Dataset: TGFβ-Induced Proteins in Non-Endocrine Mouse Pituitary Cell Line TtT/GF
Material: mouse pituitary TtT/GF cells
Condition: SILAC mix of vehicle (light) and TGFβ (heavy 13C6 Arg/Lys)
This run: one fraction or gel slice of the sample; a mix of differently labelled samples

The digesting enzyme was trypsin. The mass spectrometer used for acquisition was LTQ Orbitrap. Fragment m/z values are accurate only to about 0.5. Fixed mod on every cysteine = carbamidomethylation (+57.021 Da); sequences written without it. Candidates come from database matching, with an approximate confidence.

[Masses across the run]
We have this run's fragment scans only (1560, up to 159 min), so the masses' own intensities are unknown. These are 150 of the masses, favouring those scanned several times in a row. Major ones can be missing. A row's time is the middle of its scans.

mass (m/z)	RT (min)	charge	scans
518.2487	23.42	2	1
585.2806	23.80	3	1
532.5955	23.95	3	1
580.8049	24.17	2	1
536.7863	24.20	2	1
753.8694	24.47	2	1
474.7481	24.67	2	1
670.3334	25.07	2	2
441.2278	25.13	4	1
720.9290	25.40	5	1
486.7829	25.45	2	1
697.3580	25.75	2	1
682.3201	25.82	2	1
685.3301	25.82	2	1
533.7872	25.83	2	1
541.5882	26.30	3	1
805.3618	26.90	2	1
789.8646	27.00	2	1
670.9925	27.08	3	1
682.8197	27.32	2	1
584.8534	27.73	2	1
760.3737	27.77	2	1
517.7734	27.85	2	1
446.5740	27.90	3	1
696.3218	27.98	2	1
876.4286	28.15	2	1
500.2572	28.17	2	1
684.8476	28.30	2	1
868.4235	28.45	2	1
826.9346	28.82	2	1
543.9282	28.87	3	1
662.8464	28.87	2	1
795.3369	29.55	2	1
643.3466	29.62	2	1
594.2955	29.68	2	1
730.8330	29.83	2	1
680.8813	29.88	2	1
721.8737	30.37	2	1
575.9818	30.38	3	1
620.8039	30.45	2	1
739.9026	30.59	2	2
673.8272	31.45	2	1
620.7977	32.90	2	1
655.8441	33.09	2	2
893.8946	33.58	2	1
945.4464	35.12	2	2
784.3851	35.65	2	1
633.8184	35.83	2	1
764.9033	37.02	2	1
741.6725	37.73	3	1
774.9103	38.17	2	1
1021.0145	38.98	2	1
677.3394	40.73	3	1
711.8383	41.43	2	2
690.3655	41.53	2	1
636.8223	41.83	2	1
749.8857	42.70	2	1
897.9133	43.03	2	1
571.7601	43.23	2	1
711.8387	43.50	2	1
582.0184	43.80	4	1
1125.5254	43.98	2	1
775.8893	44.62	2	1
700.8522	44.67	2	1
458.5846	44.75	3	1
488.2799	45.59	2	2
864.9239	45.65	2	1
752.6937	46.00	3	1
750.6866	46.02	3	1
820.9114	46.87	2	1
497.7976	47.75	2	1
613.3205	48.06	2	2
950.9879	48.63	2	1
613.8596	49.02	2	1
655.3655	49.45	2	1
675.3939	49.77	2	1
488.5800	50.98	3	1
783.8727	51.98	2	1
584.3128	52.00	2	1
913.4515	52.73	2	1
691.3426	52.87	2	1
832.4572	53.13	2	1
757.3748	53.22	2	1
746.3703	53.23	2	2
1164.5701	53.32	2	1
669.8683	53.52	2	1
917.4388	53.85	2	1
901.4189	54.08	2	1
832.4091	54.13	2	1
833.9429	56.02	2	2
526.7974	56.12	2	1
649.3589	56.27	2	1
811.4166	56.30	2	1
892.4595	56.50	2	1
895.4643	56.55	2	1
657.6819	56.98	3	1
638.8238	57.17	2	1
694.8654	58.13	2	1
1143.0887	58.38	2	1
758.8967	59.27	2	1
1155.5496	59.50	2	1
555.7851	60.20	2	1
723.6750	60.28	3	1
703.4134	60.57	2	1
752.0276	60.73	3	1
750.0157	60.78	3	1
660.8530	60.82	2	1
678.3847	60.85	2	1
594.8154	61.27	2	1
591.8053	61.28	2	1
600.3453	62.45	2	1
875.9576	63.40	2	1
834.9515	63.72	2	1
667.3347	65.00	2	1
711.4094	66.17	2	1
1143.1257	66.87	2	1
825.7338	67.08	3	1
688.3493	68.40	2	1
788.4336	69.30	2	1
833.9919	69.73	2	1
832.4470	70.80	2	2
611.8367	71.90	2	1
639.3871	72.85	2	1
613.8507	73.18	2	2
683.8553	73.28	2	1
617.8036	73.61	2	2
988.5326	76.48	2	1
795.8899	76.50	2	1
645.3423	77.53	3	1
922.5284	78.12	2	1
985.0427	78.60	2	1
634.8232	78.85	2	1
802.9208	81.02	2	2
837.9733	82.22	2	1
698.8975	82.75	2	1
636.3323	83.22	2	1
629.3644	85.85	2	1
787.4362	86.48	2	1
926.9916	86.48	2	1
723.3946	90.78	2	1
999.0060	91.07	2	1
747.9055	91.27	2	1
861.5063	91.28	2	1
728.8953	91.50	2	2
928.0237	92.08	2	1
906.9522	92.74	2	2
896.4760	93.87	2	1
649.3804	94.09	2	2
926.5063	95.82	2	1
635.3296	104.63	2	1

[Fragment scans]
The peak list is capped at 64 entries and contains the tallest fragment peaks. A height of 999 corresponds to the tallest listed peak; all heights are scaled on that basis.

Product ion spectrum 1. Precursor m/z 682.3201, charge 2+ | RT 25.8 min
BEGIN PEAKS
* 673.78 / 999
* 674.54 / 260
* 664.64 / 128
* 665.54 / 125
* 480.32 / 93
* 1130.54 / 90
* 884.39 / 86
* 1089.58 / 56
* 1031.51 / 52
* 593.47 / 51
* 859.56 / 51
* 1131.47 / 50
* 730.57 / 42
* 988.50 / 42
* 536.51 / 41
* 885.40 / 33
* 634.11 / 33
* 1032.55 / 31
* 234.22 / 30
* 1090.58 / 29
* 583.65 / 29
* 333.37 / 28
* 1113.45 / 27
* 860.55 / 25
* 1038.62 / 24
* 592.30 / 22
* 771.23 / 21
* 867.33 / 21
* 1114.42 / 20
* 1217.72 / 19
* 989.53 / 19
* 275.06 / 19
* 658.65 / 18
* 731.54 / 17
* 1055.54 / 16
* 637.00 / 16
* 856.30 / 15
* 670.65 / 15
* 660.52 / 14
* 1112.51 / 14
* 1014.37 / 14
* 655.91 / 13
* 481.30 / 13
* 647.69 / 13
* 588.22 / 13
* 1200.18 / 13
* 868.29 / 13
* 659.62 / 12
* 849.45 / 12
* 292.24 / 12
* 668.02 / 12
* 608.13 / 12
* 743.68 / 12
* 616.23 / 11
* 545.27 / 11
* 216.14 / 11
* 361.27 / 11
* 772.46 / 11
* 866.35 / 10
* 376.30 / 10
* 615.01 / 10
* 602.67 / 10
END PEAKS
Proposed sequence: CNTEEHIFVSK (prob. 0.99)
Source protein: Lysosome-associated membrane glycoprotein 1 (Lamp1, P11438)
Peak annotations:
- y(2) +SK, 234.22
- y(3) +V, 333.37
- y(4) +F, 480.32
- y(5) +I, 593.47
- y(6) +H, 730.57
- y(7) +E, 859.56
- y(8) +E, 988.50
- y(9) +T, 1089.58
- b(6), 771.23
- b(7) +I, 884.39
- b(8) +F, 1031.51
- b(9) +V, 1130.54
- y(9)-H2O(2+), 536.51
- b(7)-NH3, 867.33
- b(9)-NH3, 1113.45
- prec-H2O(2+), 673.78
- y(4) 13C, 481.30
- y(6) 13C, 731.54
- y(7) 13C, 860.55
- b(7)-NH3 13C, 868.29
- b(7) 13C, 885.40
- y(8) 13C, 989.53
- b(8) 13C, 1032.55
- y(9) 13C, 1090.58
- b(9)-NH3 13C, 1114.42
- b(9) 13C, 1131.47

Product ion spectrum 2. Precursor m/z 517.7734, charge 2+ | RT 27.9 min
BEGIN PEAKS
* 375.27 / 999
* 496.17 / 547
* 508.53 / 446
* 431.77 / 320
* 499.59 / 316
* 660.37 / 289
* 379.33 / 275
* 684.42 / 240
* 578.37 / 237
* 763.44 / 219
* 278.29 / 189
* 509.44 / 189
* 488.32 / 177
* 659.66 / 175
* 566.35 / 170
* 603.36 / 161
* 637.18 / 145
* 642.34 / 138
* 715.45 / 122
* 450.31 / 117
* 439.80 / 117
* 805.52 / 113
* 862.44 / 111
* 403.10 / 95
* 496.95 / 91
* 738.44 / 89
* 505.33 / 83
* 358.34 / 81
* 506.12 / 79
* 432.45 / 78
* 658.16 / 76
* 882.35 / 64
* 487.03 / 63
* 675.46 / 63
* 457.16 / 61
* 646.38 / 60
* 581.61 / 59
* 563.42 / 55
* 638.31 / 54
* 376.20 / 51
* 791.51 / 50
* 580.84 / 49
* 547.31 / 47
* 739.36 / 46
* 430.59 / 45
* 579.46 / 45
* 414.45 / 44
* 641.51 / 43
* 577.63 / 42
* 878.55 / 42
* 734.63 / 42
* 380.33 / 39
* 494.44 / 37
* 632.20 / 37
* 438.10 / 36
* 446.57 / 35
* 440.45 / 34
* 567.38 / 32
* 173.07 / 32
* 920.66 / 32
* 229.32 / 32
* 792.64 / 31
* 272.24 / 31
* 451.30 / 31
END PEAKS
Proposed sequence: TAVCDIPPR[+6.0201] (prob. 0.99)
Source protein: Tubulin beta-5 chain (Tubb5, P99024) (or a close relative)
Peak annotations:
- y(2) +PR[+6.0201], 278.29
- y(3) +P, 375.27
- y(4) +I, 488.32
- y(5) +D, 603.36
- y(6) +C, 763.44
- y(7) +V, 862.44
- y(7)(2+), 431.77
- b(2) +TA, 173.07
- b(3) +V, 272.24
- b(5) +CD, 547.31
- b(6) +I, 660.37
- b(6)-H2O, 642.34
- prec-H2O(2+), 508.53
- y(3) 13C, 376.20

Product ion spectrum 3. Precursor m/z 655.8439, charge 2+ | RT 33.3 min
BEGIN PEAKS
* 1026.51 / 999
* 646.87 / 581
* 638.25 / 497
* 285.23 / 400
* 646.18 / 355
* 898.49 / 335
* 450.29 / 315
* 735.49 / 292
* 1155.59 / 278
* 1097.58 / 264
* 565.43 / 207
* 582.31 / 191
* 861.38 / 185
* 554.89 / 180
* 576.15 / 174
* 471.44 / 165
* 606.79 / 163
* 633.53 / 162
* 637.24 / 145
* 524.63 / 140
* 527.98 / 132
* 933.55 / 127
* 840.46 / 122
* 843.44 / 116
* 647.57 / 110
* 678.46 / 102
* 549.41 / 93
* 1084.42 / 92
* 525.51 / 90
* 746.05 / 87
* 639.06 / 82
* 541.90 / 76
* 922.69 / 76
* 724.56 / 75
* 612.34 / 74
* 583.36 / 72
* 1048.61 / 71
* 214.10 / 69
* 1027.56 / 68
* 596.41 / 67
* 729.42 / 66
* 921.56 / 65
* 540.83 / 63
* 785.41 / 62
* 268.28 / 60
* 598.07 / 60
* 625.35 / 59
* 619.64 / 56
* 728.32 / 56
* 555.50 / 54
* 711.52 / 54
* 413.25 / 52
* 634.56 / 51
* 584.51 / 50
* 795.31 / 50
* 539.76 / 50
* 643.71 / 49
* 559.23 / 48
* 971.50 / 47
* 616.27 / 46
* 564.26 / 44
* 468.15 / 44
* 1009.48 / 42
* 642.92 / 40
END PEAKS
Proposed sequence: NVAQYGLDPATR[+6.0201] (prob. 0.99)
Source protein: [F-actin]-monooxygenase MICAL1 (Mical1, Q8VDP3)
Peak annotations:
- y(4), 450.29
- y(5) +D, 565.43
- y(6) +L, 678.46
- y(7) +G, 735.49
- y(8) +Y, 898.49
- y(9) +Q, 1026.51
- y(10) +A, 1097.58
- y(10)(2+), 549.41
- b(2) +NV, 214.10
- b(3) +A, 285.23
- b(4) +Q, 413.25
- b(5) +Y, 576.15
- b(6) +G, 633.53
- b(8) +LD, 861.38
- y(9)-NH3, 1009.48
- b(3)-NH3, 268.28
- b(5)-NH3, 559.23
- b(6)-NH3, 616.27
- b(7)-H2O, 728.32
- b(7)-NH3, 729.42
- b(8)-H2O, 843.44
- prec-H2O(2+), 646.87
- b(6) 13C, 634.56
- y(9) 13C, 1027.56

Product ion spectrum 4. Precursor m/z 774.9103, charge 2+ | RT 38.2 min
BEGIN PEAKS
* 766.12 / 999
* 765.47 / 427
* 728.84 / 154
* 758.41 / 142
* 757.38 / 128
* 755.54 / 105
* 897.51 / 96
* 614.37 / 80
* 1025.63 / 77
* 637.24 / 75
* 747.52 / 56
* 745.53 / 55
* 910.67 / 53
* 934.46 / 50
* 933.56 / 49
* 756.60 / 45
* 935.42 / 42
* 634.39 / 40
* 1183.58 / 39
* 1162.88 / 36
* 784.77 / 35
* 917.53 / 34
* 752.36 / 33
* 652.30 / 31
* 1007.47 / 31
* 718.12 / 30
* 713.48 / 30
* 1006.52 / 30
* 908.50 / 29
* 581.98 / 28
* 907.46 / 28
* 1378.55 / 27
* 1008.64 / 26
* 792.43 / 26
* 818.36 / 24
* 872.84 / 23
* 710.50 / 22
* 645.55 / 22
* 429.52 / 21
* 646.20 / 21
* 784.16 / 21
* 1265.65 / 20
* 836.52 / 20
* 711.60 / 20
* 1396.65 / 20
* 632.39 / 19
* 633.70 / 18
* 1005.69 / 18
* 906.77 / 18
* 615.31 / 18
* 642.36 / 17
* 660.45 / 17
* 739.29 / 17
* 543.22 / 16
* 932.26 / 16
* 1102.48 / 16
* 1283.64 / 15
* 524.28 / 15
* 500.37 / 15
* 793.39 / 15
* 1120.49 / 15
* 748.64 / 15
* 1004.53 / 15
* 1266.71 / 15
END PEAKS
Proposed sequence: EEQHQLAVNAYLK[+6.0201] (prob. 0.99)
Source protein: Eukaryotic translation initiation factor 3 subunit A (Eif3a, P23116)
Peak annotations:
- y(4), 500.37
- y(5) +N, 614.37
- y(6) +V, 713.48
- y(8) +LA, 897.51
- y(9) +Q, 1025.63
- y(10) +H, 1162.88
- y(10)(2+), 581.98
- y(12)(2+) +EQ, 710.50
- b(5), 652.30
- b(6) +L, 765.47
- b(7) +A, 836.52
- b(11), 1283.64
- b(5)-H2O, 634.39
- b(7)-H2O, 818.36
- b(8)-H2O, 917.53
- b(11)-H2O, 1265.65
- b(12)-H2O, 1378.55
- a(8), 907.46
- prec-H2O(2+), 766.12
- y(5) 13C, 615.31

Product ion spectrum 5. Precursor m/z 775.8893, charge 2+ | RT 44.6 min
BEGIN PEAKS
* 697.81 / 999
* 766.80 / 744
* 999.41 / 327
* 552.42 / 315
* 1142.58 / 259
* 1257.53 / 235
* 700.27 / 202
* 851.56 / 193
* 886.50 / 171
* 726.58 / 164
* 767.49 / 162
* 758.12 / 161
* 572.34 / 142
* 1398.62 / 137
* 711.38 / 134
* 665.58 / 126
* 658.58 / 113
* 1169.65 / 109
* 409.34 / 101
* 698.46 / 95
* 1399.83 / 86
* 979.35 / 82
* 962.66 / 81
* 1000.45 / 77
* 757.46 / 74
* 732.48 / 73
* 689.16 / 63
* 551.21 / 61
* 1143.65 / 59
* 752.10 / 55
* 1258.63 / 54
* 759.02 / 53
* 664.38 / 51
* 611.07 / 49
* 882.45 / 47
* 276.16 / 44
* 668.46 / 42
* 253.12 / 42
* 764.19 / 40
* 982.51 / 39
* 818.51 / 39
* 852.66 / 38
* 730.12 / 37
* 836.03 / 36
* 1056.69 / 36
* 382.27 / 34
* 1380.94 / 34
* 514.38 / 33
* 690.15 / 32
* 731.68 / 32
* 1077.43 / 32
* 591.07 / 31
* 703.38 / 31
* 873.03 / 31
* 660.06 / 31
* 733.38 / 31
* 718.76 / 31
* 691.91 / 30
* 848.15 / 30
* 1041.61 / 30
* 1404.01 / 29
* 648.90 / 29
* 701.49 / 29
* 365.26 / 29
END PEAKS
Proposed sequence: VGHDYQWIGLNDK[+6.0201] (prob. 0.99)
Source protein: Versican core protein (Vcan, Q62059)
Peak annotations:
- y(3) +NDK[+6.0201], 382.27
- y(5) +GL, 552.42
- y(6) +I, 665.58
- y(7) +W, 851.56
- y(8) +Q, 979.35
- y(9) +Y, 1142.58
- y(10) +D, 1257.53
- y(11)(2+) +H, 697.81
- y(12)(2+) +G, 726.58
- b(4), 409.34
- b(5) +Y, 572.34
- b(6) +Q, 700.27
- b(7) +W, 886.50
- b(8) +I, 999.41
- b(9) +G, 1056.69
- b(10) +L, 1169.65
- b(12) +ND, 1398.62
- y(3)-NH3, 365.26
- y(8)-NH3, 962.66
- b(3)-H2O, 276.16
- b(8)-NH3, 982.51
- prec-H2O(2+), 766.80
- y(7) 13C, 852.66
- b(8) 13C, 1000.45
- y(9) 13C, 1143.65
- y(10) 13C, 1258.63

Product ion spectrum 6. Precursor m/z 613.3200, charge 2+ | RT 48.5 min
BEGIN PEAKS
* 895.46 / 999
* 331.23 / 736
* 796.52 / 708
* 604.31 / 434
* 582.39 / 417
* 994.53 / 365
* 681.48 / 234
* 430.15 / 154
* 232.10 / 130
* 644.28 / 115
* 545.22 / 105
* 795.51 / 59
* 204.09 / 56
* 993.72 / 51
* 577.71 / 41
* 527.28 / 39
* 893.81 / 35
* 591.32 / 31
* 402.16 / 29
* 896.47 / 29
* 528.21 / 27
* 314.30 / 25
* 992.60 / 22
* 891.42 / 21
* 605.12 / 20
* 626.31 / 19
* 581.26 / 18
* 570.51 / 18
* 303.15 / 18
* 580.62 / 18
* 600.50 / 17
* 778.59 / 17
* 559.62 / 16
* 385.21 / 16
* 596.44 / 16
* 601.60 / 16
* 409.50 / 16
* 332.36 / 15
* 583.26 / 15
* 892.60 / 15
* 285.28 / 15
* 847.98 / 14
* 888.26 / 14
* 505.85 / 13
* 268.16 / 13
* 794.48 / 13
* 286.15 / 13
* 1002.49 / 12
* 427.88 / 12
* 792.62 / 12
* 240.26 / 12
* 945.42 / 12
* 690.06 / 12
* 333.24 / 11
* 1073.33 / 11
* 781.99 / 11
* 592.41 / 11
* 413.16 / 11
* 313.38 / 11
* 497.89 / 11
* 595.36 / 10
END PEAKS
Proposed sequence: CAVVDVPFGGAK[+6.0201] (prob. 0.99)
Source protein: Glutamate dehydrogenase 1, mitochondrial (Glud1, P26443)
Peak annotations:
- y(6), 582.39
- y(7) +V, 681.48
- y(8) +D, 796.52
- y(9) +V, 895.46
- y(10) +V, 994.53
- b(2) +CA, 232.10
- b(3) +V, 331.23
- b(4) +V, 430.15
- b(5) +D, 545.22
- b(6) +V, 644.28
- b(5)-H2O, 527.28
- a(2), 204.09
- a(4), 402.16
- prec-H2O(2+), 604.31
- y(6) 13C, 583.26
- y(9) 13C, 896.47

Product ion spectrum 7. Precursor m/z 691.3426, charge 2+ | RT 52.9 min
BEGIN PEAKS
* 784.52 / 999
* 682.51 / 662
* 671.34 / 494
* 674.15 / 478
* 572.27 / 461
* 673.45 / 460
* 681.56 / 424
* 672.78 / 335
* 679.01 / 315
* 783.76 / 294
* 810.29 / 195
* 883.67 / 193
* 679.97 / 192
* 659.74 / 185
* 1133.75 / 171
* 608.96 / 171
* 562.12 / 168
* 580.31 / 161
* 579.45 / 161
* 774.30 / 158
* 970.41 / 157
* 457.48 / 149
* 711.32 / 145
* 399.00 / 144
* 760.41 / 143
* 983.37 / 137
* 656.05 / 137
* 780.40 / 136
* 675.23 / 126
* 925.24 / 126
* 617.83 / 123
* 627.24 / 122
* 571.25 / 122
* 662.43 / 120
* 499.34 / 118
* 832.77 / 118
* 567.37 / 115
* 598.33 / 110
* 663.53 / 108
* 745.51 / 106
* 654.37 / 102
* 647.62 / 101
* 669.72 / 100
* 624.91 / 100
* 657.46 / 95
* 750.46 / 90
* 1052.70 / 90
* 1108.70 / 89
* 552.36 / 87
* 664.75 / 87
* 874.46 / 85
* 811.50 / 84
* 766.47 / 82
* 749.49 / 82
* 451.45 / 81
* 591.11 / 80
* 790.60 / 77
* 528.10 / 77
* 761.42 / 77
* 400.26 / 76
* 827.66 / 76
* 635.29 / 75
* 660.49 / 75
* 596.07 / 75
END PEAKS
Proposed sequence: FTYSVLVDGCSK[+6.0201] (prob. 0.99)
Source protein: Collagen alpha-2(I) chain (Col1a2, Q01149)
Peak annotations:
- y(3) +CSK[+6.0201], 400.26
- y(5) +DG, 572.27
- y(6) +V, 671.34
- y(7) +L, 784.52
- y(8) +V, 883.67
- y(9) +S, 970.41
- y(10) +Y, 1133.75
- y(10)(2+), 567.37
- y(11)(2+) +T, 617.83
- b(4), 499.34
- b(5) +V, 598.33
- b(6) +L, 711.32
- b(7) +V, 810.29
- y(7)-H2O, 766.47
- b(5)-H2O, 580.31
- prec-H2O(2+), 682.51

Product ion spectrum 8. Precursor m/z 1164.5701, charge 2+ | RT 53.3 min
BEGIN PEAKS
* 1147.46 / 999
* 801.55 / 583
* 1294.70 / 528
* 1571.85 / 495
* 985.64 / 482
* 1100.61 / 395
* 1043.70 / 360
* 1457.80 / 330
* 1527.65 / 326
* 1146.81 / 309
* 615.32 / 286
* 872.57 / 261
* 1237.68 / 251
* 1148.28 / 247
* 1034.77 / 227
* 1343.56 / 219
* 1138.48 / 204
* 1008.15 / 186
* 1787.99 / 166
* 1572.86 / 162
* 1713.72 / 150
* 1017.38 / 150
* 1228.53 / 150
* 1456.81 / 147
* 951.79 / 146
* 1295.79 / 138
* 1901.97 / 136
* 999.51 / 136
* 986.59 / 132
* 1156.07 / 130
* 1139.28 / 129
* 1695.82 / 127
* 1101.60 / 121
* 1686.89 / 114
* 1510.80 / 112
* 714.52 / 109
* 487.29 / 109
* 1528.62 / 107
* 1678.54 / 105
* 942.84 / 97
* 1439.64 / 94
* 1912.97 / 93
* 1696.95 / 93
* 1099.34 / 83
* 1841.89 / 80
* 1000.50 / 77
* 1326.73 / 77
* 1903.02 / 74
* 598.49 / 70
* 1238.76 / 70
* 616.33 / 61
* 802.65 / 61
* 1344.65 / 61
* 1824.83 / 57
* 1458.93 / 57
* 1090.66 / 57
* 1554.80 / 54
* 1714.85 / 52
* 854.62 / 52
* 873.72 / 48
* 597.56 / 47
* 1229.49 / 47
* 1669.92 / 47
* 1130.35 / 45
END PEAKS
Proposed sequence: NQALNTDNYGHDLASVQALQR (prob. 0.99)
Source protein: Spectrin alpha chain, non-erythrocytic 1 (Sptan1, P16546)
Peak annotations:
- y(4), 487.29
- y(5) +Q, 615.32
- y(6) +V, 714.52
- y(7) +S, 801.55
- y(8) +A, 872.57
- y(9) +L, 985.64
- y(10) +D, 1100.61
- y(11) +H, 1237.68
- y(12) +G, 1294.70
- y(13) +Y, 1457.80
- y(14) +N, 1571.85
- y(15) +D, 1686.89
- y(16) +T, 1787.99
- y(17) +N, 1901.97
- y(17)(2+), 951.79
- y(18)(2+) +L, 1008.15
- y(19)(2+) +A, 1043.70
- b(11), 1228.53
- b(12) +D, 1343.56
- b(13) +L, 1456.81
- b(14) +A, 1527.65
- b(16) +SV, 1713.72
- b(17) +Q, 1841.89
- b(18) +A, 1912.97
- y(5)-NH3, 598.49
- y(8)-H2O, 854.62
- y(14)-NH3, 1554.80
- y(15)-NH3, 1669.92
- y(19)-H2O(2+), 1034.77
- b(9)-NH3, 1017.38
- b(13)-NH3, 1439.64
- b(16)-H2O, 1695.82
- b(17)-NH3, 1824.83
- y(5) 13C, 616.33
- y(7) 13C, 802.65
- y(8) 13C, 873.72
- y(9) 13C, 986.59
- y(10) 13C, 1101.60
- b(11) 13C, 1229.49
- y(11) 13C, 1238.76
- y(12) 13C, 1295.79
- b(12) 13C, 1344.65
- y(13) 13C, 1458.93
- b(14) 13C, 1528.62
- y(14) 13C, 1572.86
- b(16)-H2O 13C, 1696.95
- b(16) 13C, 1714.85
- y(17) 13C, 1903.02

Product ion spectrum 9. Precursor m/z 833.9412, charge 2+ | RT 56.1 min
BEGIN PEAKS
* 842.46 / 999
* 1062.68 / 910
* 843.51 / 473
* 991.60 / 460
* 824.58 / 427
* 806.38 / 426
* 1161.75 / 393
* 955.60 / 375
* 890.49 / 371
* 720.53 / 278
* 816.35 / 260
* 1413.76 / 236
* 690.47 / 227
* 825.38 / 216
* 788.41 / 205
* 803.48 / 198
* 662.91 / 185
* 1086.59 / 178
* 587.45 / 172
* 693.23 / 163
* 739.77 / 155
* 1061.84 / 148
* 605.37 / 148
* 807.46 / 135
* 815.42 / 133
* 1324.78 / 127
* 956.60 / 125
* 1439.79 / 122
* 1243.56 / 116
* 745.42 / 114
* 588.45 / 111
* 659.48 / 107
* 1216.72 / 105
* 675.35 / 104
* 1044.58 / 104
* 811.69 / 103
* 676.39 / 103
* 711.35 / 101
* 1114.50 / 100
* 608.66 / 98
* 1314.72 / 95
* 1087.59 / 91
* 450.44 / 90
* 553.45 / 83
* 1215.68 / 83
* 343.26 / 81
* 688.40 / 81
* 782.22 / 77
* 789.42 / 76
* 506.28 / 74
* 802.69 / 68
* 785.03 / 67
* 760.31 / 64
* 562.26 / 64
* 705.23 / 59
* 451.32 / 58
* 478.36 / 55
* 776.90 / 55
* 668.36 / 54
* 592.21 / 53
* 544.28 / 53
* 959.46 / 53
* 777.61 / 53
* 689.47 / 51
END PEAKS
Proposed sequence: NLDYVATSIHEAVTK[+6.0201] (prob. 0.99)
Source protein: Aspartate aminotransferase, cytoplasmic (Got1, P05201)
Peak annotations:
- y(5), 553.45
- y(6) +H, 690.47
- y(7) +I, 803.48
- y(8) +S, 890.49
- y(9) +T, 991.60
- y(10) +A, 1062.68
- y(11) +V, 1161.75
- y(12) +Y, 1324.78
- y(12)(2+), 662.91
- y(13) +D, 1439.79
- y(13)(2+), 720.53
- y(14)(2+) +L, 776.90
- b(3) +NLD, 343.26
- b(4) +Y, 506.28
- b(5) +V, 605.37
- b(6) +A, 676.39
- b(10), 1114.50
- b(11) +E, 1243.56
- b(12) +A, 1314.72
- b(13) +V, 1413.76
- b(5)-H2O, 587.45
- b(6)-NH3, 659.48
- b(7)-NH3, 760.31
- b(9)-H2O, 959.46
- a(4), 478.36
- a(10), 1086.59
- a(11), 1215.68
- prec-H2O(2+), 824.58

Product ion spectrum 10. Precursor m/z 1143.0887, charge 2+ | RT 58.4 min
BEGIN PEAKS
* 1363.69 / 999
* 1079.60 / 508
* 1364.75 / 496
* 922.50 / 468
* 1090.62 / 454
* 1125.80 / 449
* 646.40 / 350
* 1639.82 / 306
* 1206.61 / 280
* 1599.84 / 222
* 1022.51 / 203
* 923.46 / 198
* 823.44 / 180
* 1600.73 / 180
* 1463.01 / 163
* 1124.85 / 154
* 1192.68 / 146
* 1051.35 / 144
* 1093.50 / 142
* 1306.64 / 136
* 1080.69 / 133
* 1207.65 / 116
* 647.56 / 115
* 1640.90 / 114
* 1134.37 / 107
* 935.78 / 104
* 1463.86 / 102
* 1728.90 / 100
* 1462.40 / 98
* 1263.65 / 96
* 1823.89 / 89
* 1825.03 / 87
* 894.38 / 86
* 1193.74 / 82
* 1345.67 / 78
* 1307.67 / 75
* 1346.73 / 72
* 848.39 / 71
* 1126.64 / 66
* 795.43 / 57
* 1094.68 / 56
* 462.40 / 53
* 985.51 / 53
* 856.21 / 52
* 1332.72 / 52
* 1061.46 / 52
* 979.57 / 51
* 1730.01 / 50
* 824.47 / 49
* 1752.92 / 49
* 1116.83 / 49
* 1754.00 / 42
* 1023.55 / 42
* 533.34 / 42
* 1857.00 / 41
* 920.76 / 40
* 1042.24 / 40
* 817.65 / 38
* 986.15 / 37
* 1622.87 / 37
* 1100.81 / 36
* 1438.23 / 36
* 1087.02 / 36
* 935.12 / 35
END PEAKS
Proposed sequence: LAMLQEHVGNLGSSSDLASTVR (prob. 0.90)
Source protein: Cytoskeleton-associated protein 4 (Ckap4, Q8BMK4)
Peak annotations:
- y(4), 462.40
- y(5) +A, 533.34
- y(6) +L, 646.40
- y(8) +SD, 848.39
- y(10) +SS, 1022.51
- y(11) +G, 1079.60
- y(12) +L, 1192.68
- y(13) +N, 1306.64
- y(14) +G, 1363.69
- y(16) +HV, 1599.84
- y(17) +E, 1728.90
- y(18) +Q, 1857.00
- y(19)(2+) +L, 985.51
- y(20)(2+) +M, 1051.35
- y(21)(2+) +A, 1087.02
- b(7), 823.44
- b(8) +V, 922.50
- b(9) +G, 979.57
- b(10) +N, 1093.50
- b(11) +L, 1206.61
- b(12) +G, 1263.65
- b(16), 1639.82
- b(17) +L, 1752.92
- b(18) +A, 1823.89
- y(11)-H2O, 1061.46
- y(14)-H2O, 1345.67
- b(13)-H2O, 1332.72
- b(16)-NH3, 1622.87
- a(7), 795.43
- a(8), 894.38
- prec-H2O(2+), 1134.37
- y(6) 13C, 647.56
- b(7) 13C, 824.47
- b(8) 13C, 923.46
- y(10) 13C, 1023.55
- y(11) 13C, 1080.69
- b(10) 13C, 1094.68
- y(12) 13C, 1193.74
- b(11) 13C, 1207.65
- y(13) 13C, 1307.67
- y(14) 13C, 1364.75
- y(16) 13C, 1600.73
- b(16) 13C, 1640.90
- y(17) 13C, 1730.01
- b(17) 13C, 1754.00
- b(18) 13C, 1825.03

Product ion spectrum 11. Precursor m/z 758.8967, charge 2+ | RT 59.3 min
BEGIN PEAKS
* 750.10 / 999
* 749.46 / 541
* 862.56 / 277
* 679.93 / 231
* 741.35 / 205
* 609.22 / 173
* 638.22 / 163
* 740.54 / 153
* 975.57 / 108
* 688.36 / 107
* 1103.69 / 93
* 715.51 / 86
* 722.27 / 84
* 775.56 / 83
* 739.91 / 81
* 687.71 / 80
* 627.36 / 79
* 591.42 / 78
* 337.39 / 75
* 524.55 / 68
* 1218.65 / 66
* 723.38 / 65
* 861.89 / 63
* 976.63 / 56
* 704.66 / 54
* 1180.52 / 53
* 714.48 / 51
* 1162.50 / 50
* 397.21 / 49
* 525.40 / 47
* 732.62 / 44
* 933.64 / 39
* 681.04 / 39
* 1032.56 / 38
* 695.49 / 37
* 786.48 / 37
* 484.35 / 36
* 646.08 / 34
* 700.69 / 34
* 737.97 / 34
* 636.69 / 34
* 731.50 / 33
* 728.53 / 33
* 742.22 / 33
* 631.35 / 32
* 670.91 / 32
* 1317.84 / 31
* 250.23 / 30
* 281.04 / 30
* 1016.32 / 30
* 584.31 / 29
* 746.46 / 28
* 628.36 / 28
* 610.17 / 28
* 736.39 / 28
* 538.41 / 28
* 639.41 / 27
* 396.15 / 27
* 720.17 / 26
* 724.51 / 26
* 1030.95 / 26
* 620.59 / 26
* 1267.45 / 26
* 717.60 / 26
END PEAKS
Proposed sequence: QAVDQISSGFFSPK[+6.0201] (prob. 0.90)
Source protein: Glycogen phosphorylase, brain form (Pygb, Q8CI94)
Peak annotations:
- y(2) +PK[+6.0201], 250.23
- y(3) +S, 337.39
- y(4) +F, 484.35
- y(5) +F, 631.35
- y(6) +G, 688.36
- y(7) +S, 775.56
- y(8) +S, 862.56
- y(9) +I, 975.57
- y(10) +Q, 1103.69
- y(11) +D, 1218.65
- y(12) +V, 1317.84
- b(11), 1180.52
- b(4)-H2O, 396.15
- b(4)-NH3, 397.21
- b(6)-NH3, 638.22
- b(11)-H2O, 1162.50
- a(6), 627.36
- a(7), 714.48
- prec-H2O(2+), 750.10
- b(6)-NH3 13C, 639.41
- y(9) 13C, 976.63

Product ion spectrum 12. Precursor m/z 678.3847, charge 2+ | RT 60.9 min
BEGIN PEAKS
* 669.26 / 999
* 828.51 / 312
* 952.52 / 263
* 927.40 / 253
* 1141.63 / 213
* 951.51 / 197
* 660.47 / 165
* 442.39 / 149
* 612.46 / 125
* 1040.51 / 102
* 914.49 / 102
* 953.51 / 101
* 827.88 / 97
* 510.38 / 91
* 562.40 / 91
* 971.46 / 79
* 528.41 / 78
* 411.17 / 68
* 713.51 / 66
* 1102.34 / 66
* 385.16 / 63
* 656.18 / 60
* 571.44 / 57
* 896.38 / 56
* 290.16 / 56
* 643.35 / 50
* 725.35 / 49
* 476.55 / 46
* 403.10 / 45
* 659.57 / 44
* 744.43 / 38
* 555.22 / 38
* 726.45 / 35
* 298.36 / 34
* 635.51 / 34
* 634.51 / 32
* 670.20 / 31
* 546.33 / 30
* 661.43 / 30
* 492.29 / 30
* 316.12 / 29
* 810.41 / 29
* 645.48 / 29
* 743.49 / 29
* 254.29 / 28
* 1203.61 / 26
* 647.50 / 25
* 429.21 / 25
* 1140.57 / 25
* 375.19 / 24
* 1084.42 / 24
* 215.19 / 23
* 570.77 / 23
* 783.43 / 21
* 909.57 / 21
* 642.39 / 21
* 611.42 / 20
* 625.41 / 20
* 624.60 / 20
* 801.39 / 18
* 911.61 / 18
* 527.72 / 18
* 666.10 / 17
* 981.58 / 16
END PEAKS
Proposed sequence: TLTIVDTGIGMTK[+6.0201] (prob. 0.50) or TLTLVDTGIGMTK[+6.0201] (prob. 0.50)
The I/L forms fit the peaks equally well.
Source protein: Heat shock protein HSP 90-beta (Hsp90ab1, P11499) (or a close relative)
Peak annotations, taking the likeliest candidate:
- y(2) +TK[+6.0201], 254.29
- y(3) +M, 385.16
- y(4) +G, 442.39
- y(5) +I, 555.22
- y(6) +G, 612.46
- y(7) +T, 713.51
- y(8) +D, 828.51
- y(9) +V, 927.40
- y(10) +I, 1040.51
- y(11) +T, 1141.63
- y(11)(2+), 571.44
- b(2) +TL, 215.19
- b(3) +T, 316.12
- b(4) +I, 429.21
- b(5) +V, 528.41
- b(6) +D, 643.35
- b(7) +T, 744.43
- b(8) +G, 801.39
- b(9) +I, 914.49
- b(10) +G, 971.46
- b(12) +MT, 1203.61
- y(8)-H2O, 810.41
- y(9)-H2O, 909.57
- y(11)-H2O(2+), 562.40
- b(4)-H2O, 411.17
- b(5)-H2O, 510.38
- b(6)-H2O, 625.41
- b(8)-H2O, 783.43
- b(9)-H2O, 896.38
- b(11)-H2O, 1084.42
- prec-H2O(2+), 669.26

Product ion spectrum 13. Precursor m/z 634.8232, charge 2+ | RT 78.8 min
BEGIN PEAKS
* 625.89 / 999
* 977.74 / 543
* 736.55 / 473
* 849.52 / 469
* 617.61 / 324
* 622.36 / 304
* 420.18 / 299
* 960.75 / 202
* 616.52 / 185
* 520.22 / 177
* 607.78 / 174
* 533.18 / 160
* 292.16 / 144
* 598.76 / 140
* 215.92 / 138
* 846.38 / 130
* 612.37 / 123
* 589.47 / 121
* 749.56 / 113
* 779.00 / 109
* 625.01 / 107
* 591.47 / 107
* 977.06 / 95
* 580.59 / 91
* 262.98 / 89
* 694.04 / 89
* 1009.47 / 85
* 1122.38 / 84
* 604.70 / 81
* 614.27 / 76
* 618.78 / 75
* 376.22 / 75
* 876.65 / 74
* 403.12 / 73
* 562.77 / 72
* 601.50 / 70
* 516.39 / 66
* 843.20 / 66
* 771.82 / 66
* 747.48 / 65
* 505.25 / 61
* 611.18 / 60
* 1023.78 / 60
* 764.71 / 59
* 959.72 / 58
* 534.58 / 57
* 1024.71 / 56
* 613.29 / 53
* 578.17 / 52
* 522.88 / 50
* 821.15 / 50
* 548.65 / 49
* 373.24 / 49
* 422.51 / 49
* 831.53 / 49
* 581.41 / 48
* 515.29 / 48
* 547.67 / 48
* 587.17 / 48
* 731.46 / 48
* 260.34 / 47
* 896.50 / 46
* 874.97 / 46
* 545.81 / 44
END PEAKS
Proposed sequence: CMQLTDFILK (prob. 0.99)
Source protein: Large ribosomal subunit protein eL14 (Rpl14, Q9CR57)
Peak annotations:
- y(2) +LK, 260.34
- y(3) +I, 373.24
- y(4) +F, 520.22
- y(6) +TD, 736.55
- y(7) +L, 849.52
- y(8) +Q, 977.74
- b(2) +CM, 292.16
- b(3) +Q, 420.18
- b(4) +L, 533.18
- b(6) +TD, 749.56
- b(7) +F, 896.50
- b(8) +I, 1009.47
- b(9) +L, 1122.38
- y(7)-H2O, 831.53
- y(8)-H2O, 959.72
- b(3)-NH3, 403.12
- b(4)-H2O, 515.29
- b(4)-NH3, 516.39
- b(6)-H2O, 731.46
- a(4), 505.25
- prec-H2O(2+), 625.89

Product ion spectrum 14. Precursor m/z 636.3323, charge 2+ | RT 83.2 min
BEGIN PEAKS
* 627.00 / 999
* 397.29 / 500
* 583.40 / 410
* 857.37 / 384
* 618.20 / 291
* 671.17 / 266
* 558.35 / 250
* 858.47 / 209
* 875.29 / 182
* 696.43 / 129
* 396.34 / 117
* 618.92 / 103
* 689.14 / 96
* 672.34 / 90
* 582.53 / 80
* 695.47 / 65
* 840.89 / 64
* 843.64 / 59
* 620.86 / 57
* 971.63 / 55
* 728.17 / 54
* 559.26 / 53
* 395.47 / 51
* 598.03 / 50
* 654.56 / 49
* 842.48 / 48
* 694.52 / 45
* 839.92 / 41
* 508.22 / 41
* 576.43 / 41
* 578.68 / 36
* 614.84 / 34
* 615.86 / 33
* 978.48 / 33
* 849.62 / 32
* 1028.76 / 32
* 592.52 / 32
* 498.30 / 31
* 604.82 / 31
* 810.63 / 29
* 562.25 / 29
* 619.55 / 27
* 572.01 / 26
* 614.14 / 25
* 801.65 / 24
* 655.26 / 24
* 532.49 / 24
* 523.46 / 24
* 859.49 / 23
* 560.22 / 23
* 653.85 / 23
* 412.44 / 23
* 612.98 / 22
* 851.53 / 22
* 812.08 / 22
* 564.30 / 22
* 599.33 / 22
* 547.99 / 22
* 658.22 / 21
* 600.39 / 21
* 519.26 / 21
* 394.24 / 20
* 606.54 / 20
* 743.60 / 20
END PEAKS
Proposed sequence: EANNFLWPFK[+6.0201] (prob. 0.98)
Source protein: Large ribosomal subunit protein uL30 (Rpl7, P14148)
Peak annotations:
- y(3) +PFK[+6.0201], 397.29
- y(4) +W, 583.40
- y(5) +L, 696.43
- y(6) +F, 843.64
- b(6), 689.14
- b(7) +W, 875.29
- b(5)-H2O, 558.35
- b(6)-H2O, 671.17
- b(7)-H2O, 857.37
- prec-H2O(2+), 627.00

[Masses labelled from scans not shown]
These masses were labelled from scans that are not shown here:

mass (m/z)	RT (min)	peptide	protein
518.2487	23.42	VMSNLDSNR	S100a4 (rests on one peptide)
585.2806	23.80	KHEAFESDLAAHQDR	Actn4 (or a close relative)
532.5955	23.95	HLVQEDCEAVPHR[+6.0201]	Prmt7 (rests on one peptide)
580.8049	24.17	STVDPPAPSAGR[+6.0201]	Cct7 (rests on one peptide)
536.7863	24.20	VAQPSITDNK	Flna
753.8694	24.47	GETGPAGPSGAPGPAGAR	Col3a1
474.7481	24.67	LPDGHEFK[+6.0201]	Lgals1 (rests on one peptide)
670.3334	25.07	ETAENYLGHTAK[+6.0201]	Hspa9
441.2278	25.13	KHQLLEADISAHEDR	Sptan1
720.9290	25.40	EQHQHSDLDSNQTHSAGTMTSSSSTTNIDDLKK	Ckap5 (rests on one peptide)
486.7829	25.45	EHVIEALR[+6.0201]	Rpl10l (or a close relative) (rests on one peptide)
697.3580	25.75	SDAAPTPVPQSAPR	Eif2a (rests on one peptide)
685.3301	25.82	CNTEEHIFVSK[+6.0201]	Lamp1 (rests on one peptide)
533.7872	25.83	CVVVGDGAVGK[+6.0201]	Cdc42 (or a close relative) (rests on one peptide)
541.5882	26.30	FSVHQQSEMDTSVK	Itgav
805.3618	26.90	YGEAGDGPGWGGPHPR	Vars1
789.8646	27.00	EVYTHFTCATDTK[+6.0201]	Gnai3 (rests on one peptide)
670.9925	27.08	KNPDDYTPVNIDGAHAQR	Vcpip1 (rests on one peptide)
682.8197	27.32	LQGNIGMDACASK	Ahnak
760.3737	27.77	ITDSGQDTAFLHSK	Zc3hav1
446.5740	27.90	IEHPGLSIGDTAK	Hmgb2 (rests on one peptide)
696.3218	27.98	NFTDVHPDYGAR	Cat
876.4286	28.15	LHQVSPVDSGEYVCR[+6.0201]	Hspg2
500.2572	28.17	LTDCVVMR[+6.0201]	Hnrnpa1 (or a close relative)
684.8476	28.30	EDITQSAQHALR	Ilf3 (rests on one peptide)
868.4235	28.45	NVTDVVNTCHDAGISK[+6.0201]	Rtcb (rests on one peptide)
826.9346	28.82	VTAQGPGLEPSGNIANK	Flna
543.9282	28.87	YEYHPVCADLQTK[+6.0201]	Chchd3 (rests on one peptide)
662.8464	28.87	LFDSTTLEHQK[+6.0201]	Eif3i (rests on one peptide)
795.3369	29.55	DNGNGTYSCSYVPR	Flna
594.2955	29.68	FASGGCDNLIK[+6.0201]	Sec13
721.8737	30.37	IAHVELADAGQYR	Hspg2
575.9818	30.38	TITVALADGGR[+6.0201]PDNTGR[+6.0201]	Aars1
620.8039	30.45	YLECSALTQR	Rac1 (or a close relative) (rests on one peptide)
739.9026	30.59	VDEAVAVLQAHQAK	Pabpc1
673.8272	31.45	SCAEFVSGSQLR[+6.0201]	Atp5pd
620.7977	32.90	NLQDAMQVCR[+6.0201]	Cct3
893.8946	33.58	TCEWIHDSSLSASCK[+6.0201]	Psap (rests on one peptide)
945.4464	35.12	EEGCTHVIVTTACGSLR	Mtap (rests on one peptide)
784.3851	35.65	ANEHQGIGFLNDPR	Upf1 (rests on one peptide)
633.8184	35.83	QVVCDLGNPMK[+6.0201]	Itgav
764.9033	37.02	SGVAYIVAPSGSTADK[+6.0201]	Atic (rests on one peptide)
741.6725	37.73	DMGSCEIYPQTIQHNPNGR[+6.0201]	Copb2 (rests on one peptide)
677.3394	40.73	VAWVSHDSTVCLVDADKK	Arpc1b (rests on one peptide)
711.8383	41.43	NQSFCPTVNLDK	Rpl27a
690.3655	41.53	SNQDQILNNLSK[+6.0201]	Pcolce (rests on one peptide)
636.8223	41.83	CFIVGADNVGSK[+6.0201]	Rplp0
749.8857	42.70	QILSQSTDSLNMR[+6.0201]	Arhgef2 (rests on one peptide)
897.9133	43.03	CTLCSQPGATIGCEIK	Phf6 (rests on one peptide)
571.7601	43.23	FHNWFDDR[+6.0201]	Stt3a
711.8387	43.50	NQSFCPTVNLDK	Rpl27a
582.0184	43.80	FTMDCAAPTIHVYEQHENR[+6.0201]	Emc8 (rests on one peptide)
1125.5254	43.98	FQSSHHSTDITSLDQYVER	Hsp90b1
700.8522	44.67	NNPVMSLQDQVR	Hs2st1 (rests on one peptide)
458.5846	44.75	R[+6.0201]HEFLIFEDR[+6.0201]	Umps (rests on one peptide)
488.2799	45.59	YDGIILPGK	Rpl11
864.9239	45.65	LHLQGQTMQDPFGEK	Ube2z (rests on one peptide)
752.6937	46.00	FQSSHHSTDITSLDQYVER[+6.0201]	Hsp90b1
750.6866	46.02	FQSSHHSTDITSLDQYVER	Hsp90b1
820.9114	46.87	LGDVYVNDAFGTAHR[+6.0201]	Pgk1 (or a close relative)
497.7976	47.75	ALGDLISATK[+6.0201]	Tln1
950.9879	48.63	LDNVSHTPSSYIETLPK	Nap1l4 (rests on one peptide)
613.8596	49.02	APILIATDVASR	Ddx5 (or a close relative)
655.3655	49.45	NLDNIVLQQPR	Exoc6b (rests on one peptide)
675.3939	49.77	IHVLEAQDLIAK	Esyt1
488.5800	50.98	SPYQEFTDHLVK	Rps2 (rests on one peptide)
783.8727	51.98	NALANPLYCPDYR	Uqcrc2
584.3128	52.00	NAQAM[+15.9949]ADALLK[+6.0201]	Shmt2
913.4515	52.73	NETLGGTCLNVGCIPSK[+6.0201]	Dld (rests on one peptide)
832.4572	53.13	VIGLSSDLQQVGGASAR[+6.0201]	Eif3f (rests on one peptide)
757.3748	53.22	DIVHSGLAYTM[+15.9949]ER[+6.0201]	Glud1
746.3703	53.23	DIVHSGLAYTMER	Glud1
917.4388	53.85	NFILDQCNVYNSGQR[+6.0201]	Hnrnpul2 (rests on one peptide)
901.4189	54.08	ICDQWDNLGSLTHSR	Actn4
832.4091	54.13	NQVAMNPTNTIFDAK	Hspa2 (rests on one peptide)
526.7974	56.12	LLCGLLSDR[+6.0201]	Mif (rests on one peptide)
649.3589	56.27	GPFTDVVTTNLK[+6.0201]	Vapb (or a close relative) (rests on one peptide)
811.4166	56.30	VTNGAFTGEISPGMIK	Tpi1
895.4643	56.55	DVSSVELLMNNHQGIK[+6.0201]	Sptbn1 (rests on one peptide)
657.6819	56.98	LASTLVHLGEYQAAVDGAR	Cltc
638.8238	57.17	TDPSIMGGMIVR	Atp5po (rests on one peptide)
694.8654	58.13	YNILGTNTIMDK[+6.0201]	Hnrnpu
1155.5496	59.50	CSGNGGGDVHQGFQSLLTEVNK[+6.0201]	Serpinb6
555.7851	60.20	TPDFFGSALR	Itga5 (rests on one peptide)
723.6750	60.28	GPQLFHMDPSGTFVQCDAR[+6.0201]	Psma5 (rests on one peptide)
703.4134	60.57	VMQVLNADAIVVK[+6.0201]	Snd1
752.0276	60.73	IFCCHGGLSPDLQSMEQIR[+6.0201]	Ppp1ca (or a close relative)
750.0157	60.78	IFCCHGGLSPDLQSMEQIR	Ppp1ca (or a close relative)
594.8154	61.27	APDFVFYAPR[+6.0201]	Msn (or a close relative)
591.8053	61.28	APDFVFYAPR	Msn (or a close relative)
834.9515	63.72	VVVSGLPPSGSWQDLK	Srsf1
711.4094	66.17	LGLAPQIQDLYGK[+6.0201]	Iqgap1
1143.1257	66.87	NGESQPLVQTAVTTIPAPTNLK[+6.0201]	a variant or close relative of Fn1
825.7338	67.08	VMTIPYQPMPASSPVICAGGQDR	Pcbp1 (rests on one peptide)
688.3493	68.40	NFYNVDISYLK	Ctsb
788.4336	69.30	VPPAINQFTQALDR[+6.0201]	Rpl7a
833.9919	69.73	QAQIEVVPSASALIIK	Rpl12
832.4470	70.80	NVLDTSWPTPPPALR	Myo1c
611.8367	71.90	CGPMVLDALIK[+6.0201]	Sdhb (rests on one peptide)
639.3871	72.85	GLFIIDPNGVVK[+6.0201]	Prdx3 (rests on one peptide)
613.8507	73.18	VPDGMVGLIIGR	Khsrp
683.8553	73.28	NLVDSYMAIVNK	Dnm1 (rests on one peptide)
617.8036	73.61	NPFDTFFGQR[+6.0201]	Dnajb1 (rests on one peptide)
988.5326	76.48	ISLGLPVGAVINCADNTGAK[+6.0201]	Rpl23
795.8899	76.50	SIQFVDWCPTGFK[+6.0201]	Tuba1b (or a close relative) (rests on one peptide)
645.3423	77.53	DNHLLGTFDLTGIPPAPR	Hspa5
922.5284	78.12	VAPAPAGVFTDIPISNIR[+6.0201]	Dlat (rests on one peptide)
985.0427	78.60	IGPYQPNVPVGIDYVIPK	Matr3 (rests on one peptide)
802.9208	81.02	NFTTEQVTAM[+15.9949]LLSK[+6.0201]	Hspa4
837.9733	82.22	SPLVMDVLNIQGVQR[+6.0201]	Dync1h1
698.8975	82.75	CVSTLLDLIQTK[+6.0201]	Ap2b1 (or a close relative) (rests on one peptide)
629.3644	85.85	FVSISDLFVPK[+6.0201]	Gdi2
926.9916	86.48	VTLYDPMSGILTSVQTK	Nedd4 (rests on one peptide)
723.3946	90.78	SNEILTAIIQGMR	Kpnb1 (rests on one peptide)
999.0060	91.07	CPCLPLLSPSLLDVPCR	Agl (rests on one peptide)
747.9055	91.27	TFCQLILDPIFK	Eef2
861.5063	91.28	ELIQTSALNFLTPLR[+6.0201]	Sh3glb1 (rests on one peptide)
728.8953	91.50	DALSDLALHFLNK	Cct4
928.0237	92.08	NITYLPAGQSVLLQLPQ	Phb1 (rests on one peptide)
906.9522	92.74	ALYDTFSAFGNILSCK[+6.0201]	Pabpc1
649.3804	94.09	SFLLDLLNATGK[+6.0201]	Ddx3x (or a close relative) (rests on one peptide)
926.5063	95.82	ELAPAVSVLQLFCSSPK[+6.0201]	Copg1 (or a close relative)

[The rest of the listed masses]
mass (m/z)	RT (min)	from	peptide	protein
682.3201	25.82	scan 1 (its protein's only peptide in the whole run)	CNTEEHIFVSK	Lamp1 (rests on one peptide)
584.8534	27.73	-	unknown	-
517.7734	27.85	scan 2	TAVCDIPPR[+6.0201]	Tubb5 (or a close relative)
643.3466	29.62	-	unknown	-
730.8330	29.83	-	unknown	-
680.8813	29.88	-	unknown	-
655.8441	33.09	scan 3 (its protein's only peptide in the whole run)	NVAQYGLDPATR[+6.0201]	Mical1 (rests on one peptide)
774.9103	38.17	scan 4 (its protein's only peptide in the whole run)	EEQHQLAVNAYLK[+6.0201]	Eif3a (rests on one peptide)
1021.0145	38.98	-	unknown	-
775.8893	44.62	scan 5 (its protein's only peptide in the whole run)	VGHDYQWIGLNDK[+6.0201]	Vcan (rests on one peptide)
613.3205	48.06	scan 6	CAVVDVPFGGAK[+6.0201]	Glud1
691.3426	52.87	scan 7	FTYSVLVDGCSK[+6.0201]	Col1a2
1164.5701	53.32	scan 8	NQALNTDNYGHDLASVQALQR	Sptan1
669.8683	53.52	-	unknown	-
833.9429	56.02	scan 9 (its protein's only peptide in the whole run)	NLDYVATSIHEAVTK[+6.0201]	Got1 (rests on one peptide)
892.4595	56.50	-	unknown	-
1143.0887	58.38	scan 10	LAMLQEHVGNLGSSSDLASTVR	Ckap4
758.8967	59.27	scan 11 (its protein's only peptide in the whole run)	QAVDQISSGFFSPK[+6.0201]	Pygb (rests on one peptide)
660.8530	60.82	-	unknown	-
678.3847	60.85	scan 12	TLTIVDTGIGMTK[+6.0201] (I or L uncertain)	Hsp90ab1 (or a close relative)
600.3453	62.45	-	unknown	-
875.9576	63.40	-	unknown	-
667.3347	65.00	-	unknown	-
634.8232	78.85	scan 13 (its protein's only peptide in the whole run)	CMQLTDFILK	Rpl14 (rests on one peptide)
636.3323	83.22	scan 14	EANNFLWPFK[+6.0201]	Rpl7
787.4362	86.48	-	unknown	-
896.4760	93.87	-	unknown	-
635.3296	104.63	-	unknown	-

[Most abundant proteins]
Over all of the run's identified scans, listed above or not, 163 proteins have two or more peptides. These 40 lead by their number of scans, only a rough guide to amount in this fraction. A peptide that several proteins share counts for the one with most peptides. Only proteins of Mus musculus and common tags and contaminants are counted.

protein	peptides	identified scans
Histone H4 (H4c1, P62806)	3	27
Plectin (Plec, Q9QXS1)	11	17
Filamin-A (Flna, Q8BTM8)	10	17
Fibronectin (Fn1, P11276)	12	16
Myosin-9 (Myh9, Q8VDD5)	6	16
Collagen alpha-1(I) chain (Col1a1, P11087)	8	13
Basement membrane-specific heparan sulfate proteoglycan core protein (Hspg2, E9PZ16)	7	13
Actin, cytoplasmic 2 (Actg1, P63260) (or a close relative)	6	13
Alpha-actinin-4 (Actn4, P57780)	6	13
Endoplasmin (Hsp90b1, P08113)	5	13
Prolow-density lipoprotein receptor-related protein 1 (Lrp1, Q91ZX7)	10	12
Clathrin heavy chain 1 (Cltc, Q68FD5)	6	11
Heat shock cognate 71 kDa protein (Hspa8, P63017)	5	11
Filamin-B (Flnb, Q80X90)	8	10
Collagen alpha-2(I) chain (Col1a2, Q01149)	8	10
Talin-1 (Tln1, P26039)	7	10
Fibrillin-1 (Fbn1, Q61554)	7	10
Prelamin-A/C (Lmna, P48678)	4	10
AHNAK nucleoprotein (Ahnak, E9Q616)	7	9
Elongation factor 1-delta (Eef1d, P57776)	5	8
Moesin (Msn, P26041)	3	8
Heat shock protein HSP 90-beta (Hsp90ab1, P11499) (or a close relative)	2	8
Spectrin alpha chain, non-erythrocytic 1 (Sptan1, P16546)	6	7
Importin-5 (Ipo5, Q8BKC5)	5	7
Far upstream element-binding protein 2 (Khsrp, Q3U0V1)	5	7
Stress-70 protein, mitochondrial (Hspa9, P38647)	4	7
Tubulin beta-5 chain (Tubb5, P99024) (or a close relative)	4	7
Cytoskeleton-associated protein 4 (Ckap4, Q8BMK4)	3	7
L-lactate dehydrogenase A chain (Ldha, P06151)	3	7
Unconventional myosin-Ic (Myo1c, Q9WTI7)	2	7
Vinculin (Vcl, Q64727)	5	6
Serine/threonine-protein phosphatase PP1-alpha catalytic subunit (Ppp1ca, P62137)	4	6
Heat shock 70 kDa protein 4 (Hspa4, Q61316)	4	6
Valine--tRNA ligase (Vars1, Q9Z1Q9)	4	6
Phosphoglycerate kinase 1 (Pgk1, P09411)	3	6
ATP-dependent 6-phosphofructokinase, liver type (Pfkl, P12382)	3	6
ATP-dependent RNA helicase DDX1 (Ddx1, Q91VR5)	3	6
Non-selective voltage-gated ion channel VDAC3 (Vdac3, Q60931)	3	6
Cytochrome b-c1 complex subunit 2, mitochondrial (Uqcrc2, Q9DB77)	3	6
Ribosome-binding protein 1 (Rrbp1, Q99PL5)	3	6